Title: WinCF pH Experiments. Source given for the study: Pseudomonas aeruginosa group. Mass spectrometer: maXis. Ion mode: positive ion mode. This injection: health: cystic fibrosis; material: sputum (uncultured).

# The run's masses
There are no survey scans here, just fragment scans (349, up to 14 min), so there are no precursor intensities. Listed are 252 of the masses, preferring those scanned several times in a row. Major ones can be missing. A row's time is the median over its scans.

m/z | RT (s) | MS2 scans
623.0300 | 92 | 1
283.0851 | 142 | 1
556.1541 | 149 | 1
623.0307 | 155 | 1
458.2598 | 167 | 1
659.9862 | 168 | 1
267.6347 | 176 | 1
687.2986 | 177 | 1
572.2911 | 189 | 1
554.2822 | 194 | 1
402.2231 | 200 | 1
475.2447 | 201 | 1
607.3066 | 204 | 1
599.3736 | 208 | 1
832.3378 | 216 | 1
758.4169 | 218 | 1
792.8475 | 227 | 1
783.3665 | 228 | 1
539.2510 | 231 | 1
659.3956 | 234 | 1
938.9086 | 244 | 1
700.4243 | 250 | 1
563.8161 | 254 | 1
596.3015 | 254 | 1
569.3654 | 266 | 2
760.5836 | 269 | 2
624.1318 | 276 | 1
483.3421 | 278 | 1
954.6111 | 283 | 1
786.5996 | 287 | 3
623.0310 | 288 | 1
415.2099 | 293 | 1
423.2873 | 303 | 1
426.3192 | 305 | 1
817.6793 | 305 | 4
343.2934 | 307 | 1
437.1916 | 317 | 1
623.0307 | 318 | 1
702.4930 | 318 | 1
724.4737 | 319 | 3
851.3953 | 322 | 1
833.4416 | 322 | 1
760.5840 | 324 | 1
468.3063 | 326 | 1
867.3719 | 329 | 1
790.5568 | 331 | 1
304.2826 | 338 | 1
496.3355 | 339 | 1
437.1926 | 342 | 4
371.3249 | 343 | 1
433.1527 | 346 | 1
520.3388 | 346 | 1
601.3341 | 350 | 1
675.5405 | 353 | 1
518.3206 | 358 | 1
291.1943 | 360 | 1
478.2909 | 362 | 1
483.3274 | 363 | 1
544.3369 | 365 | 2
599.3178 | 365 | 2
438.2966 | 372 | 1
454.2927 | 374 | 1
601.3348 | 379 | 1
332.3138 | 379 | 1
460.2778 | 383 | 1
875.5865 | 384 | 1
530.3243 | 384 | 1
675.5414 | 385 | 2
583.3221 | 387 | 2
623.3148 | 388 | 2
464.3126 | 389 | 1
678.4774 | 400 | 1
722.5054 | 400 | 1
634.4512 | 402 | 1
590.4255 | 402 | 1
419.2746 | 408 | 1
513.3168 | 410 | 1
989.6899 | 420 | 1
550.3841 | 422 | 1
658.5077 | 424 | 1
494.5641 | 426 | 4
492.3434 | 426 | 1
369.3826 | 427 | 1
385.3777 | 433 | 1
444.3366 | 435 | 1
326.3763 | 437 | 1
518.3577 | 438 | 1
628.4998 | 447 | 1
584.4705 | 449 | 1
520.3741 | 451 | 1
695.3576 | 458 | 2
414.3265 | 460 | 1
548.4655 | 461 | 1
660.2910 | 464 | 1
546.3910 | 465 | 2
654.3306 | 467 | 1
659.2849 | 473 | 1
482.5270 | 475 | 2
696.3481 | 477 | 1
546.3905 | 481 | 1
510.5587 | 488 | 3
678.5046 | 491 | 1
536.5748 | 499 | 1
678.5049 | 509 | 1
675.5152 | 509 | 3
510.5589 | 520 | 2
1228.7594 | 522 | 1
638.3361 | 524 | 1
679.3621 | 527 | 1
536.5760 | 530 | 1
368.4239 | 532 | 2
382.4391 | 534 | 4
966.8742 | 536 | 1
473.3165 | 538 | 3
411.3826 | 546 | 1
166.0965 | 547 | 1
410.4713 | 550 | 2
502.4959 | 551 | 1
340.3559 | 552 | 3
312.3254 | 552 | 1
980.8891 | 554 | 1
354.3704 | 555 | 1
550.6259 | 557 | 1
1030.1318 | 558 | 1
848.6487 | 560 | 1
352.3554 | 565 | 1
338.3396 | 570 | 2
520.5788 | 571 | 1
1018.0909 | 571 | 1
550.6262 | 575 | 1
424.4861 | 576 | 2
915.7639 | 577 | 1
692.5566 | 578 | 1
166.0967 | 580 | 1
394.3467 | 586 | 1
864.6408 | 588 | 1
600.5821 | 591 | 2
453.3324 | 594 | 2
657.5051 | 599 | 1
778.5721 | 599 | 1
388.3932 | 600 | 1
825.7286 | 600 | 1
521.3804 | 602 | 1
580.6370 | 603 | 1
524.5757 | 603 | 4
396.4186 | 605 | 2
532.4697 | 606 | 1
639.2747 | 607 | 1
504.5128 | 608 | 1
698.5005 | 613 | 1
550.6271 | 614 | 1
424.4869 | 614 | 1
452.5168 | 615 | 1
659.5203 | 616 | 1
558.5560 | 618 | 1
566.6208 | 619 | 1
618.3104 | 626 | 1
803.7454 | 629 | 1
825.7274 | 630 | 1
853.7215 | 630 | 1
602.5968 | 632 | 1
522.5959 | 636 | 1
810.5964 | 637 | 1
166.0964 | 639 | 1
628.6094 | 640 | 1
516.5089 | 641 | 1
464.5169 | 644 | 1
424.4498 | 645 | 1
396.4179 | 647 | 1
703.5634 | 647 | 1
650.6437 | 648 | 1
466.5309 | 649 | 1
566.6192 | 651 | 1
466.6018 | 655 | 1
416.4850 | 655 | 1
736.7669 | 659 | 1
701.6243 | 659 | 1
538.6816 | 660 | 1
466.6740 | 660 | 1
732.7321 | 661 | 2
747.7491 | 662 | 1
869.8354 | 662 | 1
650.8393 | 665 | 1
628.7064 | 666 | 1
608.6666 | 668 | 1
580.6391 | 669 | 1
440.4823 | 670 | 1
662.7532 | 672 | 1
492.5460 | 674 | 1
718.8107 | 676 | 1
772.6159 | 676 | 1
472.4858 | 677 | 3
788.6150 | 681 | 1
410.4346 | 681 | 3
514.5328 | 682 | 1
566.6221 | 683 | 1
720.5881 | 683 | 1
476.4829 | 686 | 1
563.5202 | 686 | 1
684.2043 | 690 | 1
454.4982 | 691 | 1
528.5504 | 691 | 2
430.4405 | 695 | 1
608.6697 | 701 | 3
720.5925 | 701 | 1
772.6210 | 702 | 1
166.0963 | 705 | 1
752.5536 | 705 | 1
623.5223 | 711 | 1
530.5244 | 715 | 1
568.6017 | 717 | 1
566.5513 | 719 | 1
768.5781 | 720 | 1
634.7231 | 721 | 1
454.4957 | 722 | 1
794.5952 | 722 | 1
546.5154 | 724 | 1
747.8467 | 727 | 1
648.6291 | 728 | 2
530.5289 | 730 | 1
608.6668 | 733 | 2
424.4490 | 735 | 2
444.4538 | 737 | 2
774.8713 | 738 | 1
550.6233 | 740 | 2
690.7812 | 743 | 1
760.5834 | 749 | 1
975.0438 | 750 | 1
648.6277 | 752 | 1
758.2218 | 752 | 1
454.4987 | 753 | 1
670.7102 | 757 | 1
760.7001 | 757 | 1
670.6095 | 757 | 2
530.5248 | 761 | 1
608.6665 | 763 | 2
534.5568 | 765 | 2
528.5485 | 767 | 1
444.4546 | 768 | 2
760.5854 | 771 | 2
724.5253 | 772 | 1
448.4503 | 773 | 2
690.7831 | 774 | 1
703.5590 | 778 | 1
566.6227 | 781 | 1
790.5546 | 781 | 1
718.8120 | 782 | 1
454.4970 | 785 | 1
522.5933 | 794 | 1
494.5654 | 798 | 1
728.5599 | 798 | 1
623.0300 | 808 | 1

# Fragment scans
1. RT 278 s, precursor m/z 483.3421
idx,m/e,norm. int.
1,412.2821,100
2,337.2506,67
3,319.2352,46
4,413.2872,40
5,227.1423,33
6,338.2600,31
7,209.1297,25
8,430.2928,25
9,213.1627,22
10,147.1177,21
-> Tentatively glycocholic acid, CC(CCC(=O)NCC(=O)O)C1CCC2C3C(O)CC4CC(O)CCC4(C)C3CC(O)C12C (C26H43NO6, [M+NH4]+). (p = 0.61). Likely class: Steroids and steroid derivatives.
Assigned peaks:
430.2928 = C26H40NO4+ (loss of 2 H2O + NH3)
412.2821 = C26H38NO3+
338.2600 = C24H34O+•
337.2506 = C24H33O+
227.1423 = C16H19O+
213.1627 = C16H21+
147.1177 = C11H15+
Candidates for C26H43NO6 [M+NH4]+, with the chance of each:
glycocholic acid, CC(CCC(=O)NCC(=O)O)C1CCC2C3C(O)CC4CC(O)CCC4(C)C3CC(O)C12C, p=61%
glycohyocholic acid, CC(CCC(=O)NCC(=O)O)C1CCC2C3C(O)C(O)C4CC(O)CCC4(C)C3CCC12C, p=4%
CC(CCC(=O)NCC(=O)O)C1CCC2C3CC(O)C4CC(O)CCC4(C)C3CC(O)C12C, p=4%
none of these, p=31%

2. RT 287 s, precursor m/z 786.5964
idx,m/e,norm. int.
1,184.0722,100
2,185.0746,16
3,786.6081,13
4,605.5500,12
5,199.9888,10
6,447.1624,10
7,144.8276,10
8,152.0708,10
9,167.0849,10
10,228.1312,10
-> Level 3: PC 36:2 | C44H84NO8P | [M+H]+. Only the total of carbons and double bonds is known.
Assigned peaks:
786.6081 = C44H85NO8P+ (precursor)
605.5500 = C39H73O4+ (loss of C5H12NO4P)
184.0722 = C5H15NO4P+
167.0849 = C13H11+
152.0708 = C8H10NO2+

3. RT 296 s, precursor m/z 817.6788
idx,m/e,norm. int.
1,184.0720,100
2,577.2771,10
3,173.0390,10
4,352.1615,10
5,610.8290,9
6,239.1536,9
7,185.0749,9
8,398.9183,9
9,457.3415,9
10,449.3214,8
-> Tentatively the lipid PC O-38:2 (C46H90NO7P, [M+NH4]+). (p = 0.57).
Assigned peaks:
239.1536 = C16H19N2+
184.0720 = C5H15NO4P+

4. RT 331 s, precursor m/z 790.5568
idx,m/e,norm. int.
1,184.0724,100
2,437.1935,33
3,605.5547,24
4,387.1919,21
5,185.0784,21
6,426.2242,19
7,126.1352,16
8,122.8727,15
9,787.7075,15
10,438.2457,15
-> Tentatively the lipid PC 34:2;O2 (C42H80NO10P, [M+H]+). (p = 0.57).
Assigned peaks:
437.1935 = C19H34O9P+
387.1919 = C19H32O6P+
184.0724 = C5H15NO4P+

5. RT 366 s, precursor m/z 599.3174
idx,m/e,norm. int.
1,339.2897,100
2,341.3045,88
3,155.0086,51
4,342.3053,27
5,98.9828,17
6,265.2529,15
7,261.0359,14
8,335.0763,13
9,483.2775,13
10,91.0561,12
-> Probably LPI 18:1, C27H51O12P, as [M+H]+. (p = 0.74).
Assigned peaks:
341.3045 = C21H41O3+
339.2897 = C21H39O3+
265.2529 = C18H33O+
261.0359 = C6H14O9P+

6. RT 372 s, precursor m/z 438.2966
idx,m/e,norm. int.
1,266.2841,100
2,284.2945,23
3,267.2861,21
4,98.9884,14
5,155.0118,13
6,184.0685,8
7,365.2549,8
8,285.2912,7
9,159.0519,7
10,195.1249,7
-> Tentatively the lipid LPE O-16:1 (C21H44NO6P, [M+H]+). (p = 0.68).
Assigned peaks:
284.2945 = C18H38NO+ (loss of C3H7O5P)
266.2841 = C18H36N+ (loss of C3H9O6P)

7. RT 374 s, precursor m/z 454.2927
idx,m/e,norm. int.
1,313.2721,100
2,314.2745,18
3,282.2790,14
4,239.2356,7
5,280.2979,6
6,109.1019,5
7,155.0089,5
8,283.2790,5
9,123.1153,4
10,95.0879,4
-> Fragments are those of a lysophosphatidylethanolamine. Mass fits LPE 16:0, C21H44NO7P, as [M+H]+.
Assigned peaks:
313.2721 = C19H37O3+ (loss of C2H8NO4P)
282.2790 = C18H36NO+ (loss of C3H9O6P)
280.2979 = C19H38N+ (loss of C2H7O7P)
239.2356 = C16H31O+
109.1019 = C8H13+

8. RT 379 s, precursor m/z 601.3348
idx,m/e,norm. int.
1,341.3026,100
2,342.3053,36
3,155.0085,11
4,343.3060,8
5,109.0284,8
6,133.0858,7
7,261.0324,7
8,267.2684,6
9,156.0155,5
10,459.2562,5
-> Probably LPI 18:0, C27H53O12P, as [M+H]+. (p = 0.74).
Assigned peaks:
341.3026 = C21H41O3+
267.2684 = C18H35O+
133.0858 = C6H13O3+
109.0284 = C6H5O2+

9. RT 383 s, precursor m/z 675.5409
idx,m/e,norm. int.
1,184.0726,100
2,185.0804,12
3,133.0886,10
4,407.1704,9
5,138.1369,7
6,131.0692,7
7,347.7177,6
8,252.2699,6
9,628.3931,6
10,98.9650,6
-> Level 3: SM 32:1;O2 | C37H75N2O6P | [M+H]+. Sum composition; the individual chains are not resolved.
Assigned peaks:
252.2699 = C17H34N+
184.0726 = C5H15NO4P+
131.0692 = C6H11O3+

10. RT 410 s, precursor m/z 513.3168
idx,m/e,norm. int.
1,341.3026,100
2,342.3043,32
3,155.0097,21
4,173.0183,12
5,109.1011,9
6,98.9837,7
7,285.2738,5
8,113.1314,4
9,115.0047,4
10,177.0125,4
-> Probably LPG 18:0, C24H49O9P, as [M+H]+. (p = 0.73).
Assigned peaks:
341.3026 = C21H41O3+ (loss of C3H9O6P)
155.0097 = C3H8O5P+
113.1314 = C8H17+
109.1011 = C8H13+
98.9837 = H4O4P+

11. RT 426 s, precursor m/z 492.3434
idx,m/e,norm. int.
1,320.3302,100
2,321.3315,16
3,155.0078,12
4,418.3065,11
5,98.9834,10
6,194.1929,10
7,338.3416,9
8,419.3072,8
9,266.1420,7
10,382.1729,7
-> Tentatively the lipid LPE O-20:2 (C25H50NO6P, [M+H]+). This scan alone may not settle the call. (p = 0.68).
Assigned peaks:
418.3065 = C22H45NO4P+ (loss of C3H6O2)
338.3416 = C22H44NO+ (loss of C3H7O5P)
320.3302 = C22H42N+ (loss of C3H9O6P)
98.9834 = H4O4P+

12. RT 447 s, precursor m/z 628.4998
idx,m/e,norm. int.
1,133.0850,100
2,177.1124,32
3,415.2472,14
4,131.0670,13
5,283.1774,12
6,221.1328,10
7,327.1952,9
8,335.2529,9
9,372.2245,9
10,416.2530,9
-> [M+NH4]+ of C32H66O10; a weak lead is CCCCCCCCCCCCCCOCCOCCOCCOCCOCCOCCOCCOCCOCCO or something close to it. (p = 0.51). Likely class: Organooxygen compounds.
Assigned peaks:
372.2245 = C15H34NO9+
283.1774 = C15H25NO4+•
221.1328 = C17H17+
177.1124 = C8H17O4+
133.0850 = C6H13O3+

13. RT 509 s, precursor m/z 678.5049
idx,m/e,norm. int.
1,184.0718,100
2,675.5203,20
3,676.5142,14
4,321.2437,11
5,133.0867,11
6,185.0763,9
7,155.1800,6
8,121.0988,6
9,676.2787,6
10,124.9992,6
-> PC 28:0, C36H72NO8P, [M+H]+; phosphatidylcholine by its class-specific fragments.
Assigned peaks:
321.2437 = C20H33O3+
155.1800 = C11H23+
124.9992 = C2H6O4P+

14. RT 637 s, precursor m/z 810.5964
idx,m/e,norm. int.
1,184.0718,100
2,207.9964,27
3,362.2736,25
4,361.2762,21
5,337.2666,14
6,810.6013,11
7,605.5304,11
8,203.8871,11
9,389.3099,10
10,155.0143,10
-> Probably PC 38:4, C46H84NO8P, as [M+H]+. (p = 0.74).
Assigned peaks:
810.6013 = C46H85NO8P+ (precursor)
361.2762 = C26H35N+•

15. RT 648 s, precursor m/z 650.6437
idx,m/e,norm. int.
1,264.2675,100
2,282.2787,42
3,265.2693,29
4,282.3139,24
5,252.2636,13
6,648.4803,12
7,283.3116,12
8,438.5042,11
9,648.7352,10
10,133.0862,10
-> Cer 18:1;O2/24:0, C42H83NO3, [M+H]+; ceramide by its class-specific fragments. Double-bond positions are not determined.
Assigned peaks:
438.5042 = C30H64N+
282.3139 = C19H40N+
282.2787 = C18H36NO+
264.2675 = C18H34N+

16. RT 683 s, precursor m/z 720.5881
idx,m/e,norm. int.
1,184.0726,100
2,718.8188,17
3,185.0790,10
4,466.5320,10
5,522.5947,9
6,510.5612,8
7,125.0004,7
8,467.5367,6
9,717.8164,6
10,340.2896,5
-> [M+H]+ of PC O-32:0, C40H82NO7P (rule-based lipid annotation). Sum composition; the individual chains are not resolved.
Assigned peaks:
522.5947 = C36H76N+ (loss of C4H7O7P)
510.5612 = C34H72NO+
466.5320 = C32H68N+
184.0726 = C5H15NO4P+
125.0004 = C2H6O4P+

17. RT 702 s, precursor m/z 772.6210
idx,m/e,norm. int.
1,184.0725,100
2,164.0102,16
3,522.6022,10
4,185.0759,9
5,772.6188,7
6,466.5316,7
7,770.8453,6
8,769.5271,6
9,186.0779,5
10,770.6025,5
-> ether phosphatidylcholine; PC O-36:2; C44H86NO7P; [M+H]+.
Assigned peaks:
772.6188 = C44H87NO7P+ (precursor)
466.5316 = C32H68N+
184.0725 = C5H15NO4P+
164.0102 = C4H7NO4P+

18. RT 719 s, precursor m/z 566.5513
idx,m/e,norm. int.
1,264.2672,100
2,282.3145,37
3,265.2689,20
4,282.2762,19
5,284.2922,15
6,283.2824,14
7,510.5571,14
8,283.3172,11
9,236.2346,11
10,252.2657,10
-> The fragments point to ceramide: Cer 18:1;O2/18:0, C36H71NO3, [M+H]+.
Assigned peaks:
510.5571 = C34H72NO+ (loss of C2O2)
282.3145 = C19H40N+
264.2672 = C18H34N+

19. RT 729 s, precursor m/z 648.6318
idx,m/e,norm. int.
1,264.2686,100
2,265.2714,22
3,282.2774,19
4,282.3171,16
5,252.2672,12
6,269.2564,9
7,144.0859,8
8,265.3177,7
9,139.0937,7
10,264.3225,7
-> Cer 18:1;O2/24:1, C42H81NO3, [M+H]+; ceramide by its class-specific fragments. Double-bond positions are not determined.
Assigned peaks:
282.2774 = C18H36NO+
264.2686 = C18H34N+
252.2672 = C17H34N+

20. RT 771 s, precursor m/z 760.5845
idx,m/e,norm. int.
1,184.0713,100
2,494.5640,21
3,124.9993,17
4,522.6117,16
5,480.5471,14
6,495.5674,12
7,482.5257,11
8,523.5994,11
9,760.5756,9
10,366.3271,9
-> Lipid: PC 34:1 (C42H82NO8P, [M+H]+).
Assigned peaks:
760.5756 = C42H83NO8P+ (precursor)
494.5640 = C34H72N+
482.5257 = C32H68NO+
480.5471 = C33H70N+
124.9993 = C2H6O4P+

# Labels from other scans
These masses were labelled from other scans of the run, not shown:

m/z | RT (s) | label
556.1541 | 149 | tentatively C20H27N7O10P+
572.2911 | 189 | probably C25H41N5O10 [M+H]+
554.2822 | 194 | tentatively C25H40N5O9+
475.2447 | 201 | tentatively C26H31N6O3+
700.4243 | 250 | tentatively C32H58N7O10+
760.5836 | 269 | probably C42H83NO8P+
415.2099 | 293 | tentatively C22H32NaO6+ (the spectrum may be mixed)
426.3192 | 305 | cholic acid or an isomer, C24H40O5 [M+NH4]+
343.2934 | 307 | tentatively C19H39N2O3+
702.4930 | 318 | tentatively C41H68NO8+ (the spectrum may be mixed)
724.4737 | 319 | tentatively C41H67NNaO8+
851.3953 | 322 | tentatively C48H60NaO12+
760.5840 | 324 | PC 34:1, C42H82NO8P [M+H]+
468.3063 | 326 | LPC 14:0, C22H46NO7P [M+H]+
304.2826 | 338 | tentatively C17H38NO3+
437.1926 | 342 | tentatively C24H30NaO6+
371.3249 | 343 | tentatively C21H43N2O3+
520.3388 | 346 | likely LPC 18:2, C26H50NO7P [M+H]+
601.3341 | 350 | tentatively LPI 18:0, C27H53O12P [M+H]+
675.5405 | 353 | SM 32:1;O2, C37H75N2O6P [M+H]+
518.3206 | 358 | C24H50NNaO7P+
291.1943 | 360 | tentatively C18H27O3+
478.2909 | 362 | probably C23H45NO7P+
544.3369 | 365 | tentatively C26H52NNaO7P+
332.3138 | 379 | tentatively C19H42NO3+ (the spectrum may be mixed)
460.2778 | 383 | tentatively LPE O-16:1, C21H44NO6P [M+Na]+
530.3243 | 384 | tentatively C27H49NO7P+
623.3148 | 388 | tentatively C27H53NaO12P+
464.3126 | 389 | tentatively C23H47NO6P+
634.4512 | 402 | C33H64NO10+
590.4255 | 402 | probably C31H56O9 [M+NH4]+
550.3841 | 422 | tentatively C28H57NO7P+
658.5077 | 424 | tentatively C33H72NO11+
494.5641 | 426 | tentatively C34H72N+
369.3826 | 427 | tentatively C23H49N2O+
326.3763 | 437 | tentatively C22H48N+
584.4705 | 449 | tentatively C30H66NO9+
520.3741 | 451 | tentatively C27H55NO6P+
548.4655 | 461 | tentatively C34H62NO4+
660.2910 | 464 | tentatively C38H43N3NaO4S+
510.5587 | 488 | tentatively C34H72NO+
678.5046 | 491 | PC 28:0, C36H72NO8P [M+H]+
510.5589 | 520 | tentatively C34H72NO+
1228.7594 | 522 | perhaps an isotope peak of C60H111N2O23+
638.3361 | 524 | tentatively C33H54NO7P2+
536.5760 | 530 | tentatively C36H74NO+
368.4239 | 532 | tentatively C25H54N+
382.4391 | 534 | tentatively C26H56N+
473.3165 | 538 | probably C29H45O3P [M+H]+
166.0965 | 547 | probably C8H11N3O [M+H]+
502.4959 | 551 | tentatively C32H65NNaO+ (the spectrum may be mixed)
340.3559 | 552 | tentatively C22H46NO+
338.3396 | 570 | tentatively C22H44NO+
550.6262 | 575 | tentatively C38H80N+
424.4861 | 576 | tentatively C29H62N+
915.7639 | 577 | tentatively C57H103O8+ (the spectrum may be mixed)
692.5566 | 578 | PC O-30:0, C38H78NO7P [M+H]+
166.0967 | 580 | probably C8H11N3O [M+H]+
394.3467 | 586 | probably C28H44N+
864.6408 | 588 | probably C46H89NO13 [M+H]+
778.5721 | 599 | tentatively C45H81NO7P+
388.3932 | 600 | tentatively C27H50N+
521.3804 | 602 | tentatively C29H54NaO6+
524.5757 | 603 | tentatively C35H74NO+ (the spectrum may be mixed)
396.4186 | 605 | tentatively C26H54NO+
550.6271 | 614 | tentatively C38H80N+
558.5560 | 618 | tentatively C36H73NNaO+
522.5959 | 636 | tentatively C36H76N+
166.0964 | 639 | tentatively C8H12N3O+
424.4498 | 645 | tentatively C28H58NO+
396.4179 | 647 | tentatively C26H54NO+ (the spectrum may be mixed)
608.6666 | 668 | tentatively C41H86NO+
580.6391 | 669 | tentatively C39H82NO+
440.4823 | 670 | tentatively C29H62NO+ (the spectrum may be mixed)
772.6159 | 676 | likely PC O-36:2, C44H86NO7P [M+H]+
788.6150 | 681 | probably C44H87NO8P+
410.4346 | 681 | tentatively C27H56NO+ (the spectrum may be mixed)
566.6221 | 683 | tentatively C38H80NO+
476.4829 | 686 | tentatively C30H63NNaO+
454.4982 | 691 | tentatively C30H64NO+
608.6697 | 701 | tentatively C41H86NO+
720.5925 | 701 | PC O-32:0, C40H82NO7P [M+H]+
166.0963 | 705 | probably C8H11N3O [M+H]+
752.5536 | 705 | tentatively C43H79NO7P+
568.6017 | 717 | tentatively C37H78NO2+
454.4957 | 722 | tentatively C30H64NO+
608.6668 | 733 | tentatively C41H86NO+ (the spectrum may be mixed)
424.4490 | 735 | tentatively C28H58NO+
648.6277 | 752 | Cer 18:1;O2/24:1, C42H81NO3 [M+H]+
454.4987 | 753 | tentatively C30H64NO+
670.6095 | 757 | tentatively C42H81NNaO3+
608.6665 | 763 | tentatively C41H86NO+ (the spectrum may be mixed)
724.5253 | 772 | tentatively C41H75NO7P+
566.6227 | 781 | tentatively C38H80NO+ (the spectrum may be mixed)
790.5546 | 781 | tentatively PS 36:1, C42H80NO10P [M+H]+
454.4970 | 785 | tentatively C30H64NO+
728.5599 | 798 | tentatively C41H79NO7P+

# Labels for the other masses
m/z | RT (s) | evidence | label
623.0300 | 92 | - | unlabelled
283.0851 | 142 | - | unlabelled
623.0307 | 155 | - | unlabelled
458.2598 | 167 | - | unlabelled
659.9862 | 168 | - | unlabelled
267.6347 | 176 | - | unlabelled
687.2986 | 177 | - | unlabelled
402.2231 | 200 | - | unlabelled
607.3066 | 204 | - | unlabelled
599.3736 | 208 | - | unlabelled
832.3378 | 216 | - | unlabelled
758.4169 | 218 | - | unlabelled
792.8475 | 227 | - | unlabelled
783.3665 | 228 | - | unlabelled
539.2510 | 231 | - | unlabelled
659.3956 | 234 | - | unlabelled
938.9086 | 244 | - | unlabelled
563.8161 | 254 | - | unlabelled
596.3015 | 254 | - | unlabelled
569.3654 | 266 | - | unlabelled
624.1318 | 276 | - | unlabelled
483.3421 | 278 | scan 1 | tentatively glycocholic acid, C26H43NO6 [M+NH4]+
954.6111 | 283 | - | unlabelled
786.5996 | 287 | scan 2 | PC 36:2, C44H84NO8P [M+H]+
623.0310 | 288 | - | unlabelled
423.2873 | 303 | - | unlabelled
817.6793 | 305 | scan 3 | tentatively PC O-38:2, C46H90NO7P [M+NH4]+
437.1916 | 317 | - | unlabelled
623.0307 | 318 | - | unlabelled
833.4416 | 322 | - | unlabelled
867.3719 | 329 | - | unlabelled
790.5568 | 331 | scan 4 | tentatively PC 34:2;O2, C42H80NO10P [M+H]+
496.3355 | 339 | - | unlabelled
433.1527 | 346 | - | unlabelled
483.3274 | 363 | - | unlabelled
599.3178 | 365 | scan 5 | likely LPI 18:1, C27H51O12P [M+H]+
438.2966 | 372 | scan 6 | tentatively LPE O-16:1, C21H44NO6P [M+H]+
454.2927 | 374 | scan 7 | LPE 16:0, C21H44NO7P [M+H]+
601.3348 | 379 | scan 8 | likely LPI 18:0, C27H53O12P [M+H]+
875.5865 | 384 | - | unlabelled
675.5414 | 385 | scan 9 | SM 32:1;O2, C37H75N2O6P [M+H]+
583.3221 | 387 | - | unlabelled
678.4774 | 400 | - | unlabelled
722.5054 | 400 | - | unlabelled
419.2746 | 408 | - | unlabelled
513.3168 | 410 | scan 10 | likely LPG 18:0, C24H49O9P [M+H]+
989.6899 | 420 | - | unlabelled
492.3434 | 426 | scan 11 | tentatively LPE O-20:2, C25H50NO6P [M+H]+
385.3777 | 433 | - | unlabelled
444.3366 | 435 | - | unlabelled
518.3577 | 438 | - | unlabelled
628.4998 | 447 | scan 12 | tentatively CCCCCCCCCCCCCCOCCOCCOCCOCCOCCOCCOCCOCCOCCO or an isomer, C32H66O10 [M+NH4]+, usually a lab contaminant
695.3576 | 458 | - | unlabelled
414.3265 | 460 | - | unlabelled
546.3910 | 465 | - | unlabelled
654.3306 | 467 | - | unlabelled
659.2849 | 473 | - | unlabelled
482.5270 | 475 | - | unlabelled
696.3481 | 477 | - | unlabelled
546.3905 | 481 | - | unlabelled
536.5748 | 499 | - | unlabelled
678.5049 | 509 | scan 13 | PC 28:0, C36H72NO8P [M+H]+
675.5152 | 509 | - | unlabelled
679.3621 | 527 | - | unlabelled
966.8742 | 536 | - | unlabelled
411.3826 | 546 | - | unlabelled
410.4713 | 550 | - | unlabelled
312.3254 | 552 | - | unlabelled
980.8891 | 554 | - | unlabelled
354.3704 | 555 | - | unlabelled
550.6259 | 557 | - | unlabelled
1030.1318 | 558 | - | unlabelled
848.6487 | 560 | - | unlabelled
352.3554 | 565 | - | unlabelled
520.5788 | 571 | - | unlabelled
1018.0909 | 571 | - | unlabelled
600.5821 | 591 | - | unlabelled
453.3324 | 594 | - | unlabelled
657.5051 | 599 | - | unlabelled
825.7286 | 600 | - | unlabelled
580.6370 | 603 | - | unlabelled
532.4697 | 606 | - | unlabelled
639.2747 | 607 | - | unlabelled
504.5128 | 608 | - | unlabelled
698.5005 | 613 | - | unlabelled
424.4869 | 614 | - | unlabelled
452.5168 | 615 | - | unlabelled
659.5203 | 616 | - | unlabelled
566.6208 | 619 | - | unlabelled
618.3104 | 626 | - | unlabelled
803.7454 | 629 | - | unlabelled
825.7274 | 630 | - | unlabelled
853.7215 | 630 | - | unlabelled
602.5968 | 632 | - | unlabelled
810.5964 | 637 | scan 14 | likely PC 38:4, C46H84NO8P [M+H]+
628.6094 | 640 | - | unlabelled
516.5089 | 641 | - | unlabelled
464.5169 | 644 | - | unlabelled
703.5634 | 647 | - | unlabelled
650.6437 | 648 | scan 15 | Cer 18:1;O2/24:0, C42H83NO3 [M+H]+
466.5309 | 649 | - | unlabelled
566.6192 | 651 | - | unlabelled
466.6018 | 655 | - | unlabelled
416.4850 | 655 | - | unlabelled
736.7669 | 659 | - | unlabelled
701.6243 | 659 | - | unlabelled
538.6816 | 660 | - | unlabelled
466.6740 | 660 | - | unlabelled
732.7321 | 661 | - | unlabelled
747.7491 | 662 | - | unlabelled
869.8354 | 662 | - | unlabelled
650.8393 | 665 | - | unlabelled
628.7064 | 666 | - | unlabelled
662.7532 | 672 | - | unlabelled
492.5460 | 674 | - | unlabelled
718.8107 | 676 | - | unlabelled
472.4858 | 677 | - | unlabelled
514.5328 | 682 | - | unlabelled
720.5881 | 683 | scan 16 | PC O-32:0, C40H82NO7P [M+H]+
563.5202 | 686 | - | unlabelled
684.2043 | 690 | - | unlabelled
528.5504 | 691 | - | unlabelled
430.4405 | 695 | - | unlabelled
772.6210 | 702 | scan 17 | PC O-36:2, C44H86NO7P [M+H]+
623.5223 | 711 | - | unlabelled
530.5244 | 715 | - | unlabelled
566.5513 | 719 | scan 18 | Cer 18:1;O2/18:0, C36H71NO3 [M+H]+
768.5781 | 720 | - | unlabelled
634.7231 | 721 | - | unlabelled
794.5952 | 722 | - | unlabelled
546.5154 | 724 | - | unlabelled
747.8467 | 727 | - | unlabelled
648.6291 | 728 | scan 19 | Cer 18:1;O2/24:1, C42H81NO3 [M+H]+
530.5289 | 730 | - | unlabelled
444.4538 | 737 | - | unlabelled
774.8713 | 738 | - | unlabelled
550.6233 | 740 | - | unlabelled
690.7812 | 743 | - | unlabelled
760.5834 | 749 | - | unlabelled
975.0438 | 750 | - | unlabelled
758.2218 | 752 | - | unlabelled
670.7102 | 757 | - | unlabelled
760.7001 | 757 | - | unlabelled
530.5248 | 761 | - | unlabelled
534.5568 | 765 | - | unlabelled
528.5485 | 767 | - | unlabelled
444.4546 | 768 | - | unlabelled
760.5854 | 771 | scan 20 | PC 34:1, C42H82NO8P [M+H]+
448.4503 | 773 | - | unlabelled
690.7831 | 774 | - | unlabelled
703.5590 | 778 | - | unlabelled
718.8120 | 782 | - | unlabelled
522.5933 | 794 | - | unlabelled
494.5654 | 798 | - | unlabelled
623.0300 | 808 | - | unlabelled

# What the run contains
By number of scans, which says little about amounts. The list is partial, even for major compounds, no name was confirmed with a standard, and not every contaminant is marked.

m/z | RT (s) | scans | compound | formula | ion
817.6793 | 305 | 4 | tentatively PC O-38:2 | C46H90NO7P | [M+NH4]+
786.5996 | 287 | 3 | PC 36:2 | C44H84NO8P | [M+H]+
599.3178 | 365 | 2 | likely LPI 18:1 | C27H51O12P | [M+H]+
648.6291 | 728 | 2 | Cer 18:1;O2/24:1 | C42H81NO3 | [M+H]+
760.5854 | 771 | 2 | PC 34:1 | C42H82NO8P | [M+H]+
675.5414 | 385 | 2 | SM 32:1;O2 | C37H75N2O6P | [M+H]+
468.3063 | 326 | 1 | LPC 14:0 | C22H46NO7P | [M+H]+
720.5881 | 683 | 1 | PC O-32:0 | C40H82NO7P | [M+H]+
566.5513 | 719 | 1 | Cer 18:1;O2/18:0 | C36H71NO3 | [M+H]+
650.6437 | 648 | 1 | Cer 18:1;O2/24:0 | C42H83NO3 | [M+H]+
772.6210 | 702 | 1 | PC O-36:2 | C44H86NO7P | [M+H]+
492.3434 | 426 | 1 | tentatively LPE O-20:2 | C25H50NO6P | [M+H]+
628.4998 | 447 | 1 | tentatively CCCCCCCCCCCCCCOCCOCCOCCOCCOCCOCCOCCOCCOCCO or an isomer, usually a lab contaminant | C32H66O10 | [M+NH4]+
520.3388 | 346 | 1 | likely LPC 18:2 | C26H50NO7P | [M+H]+
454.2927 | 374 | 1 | LPE 16:0 | C21H44NO7P | [M+H]+
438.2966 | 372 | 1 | tentatively LPE O-16:1 | C21H44NO6P | [M+H]+
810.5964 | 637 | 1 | likely PC 38:4 | C46H84NO8P | [M+H]+
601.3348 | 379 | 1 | likely LPI 18:0 | C27H53O12P | [M+H]+
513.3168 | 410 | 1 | likely LPG 18:0 | C24H49O9P | [M+H]+
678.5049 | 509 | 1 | PC 28:0 | C36H72NO8P | [M+H]+
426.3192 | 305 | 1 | cholic acid or an isomer | C24H40O5 | [M+NH4]+
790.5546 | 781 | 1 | tentatively PS 36:1 | C42H80NO10P | [M+H]+
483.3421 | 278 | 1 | tentatively glycocholic acid | C26H43NO6 | [M+NH4]+
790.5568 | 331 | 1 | tentatively PC 34:2;O2 | C42H80NO10P | [M+H]+
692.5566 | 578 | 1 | PC O-30:0 | C38H78NO7P | [M+H]+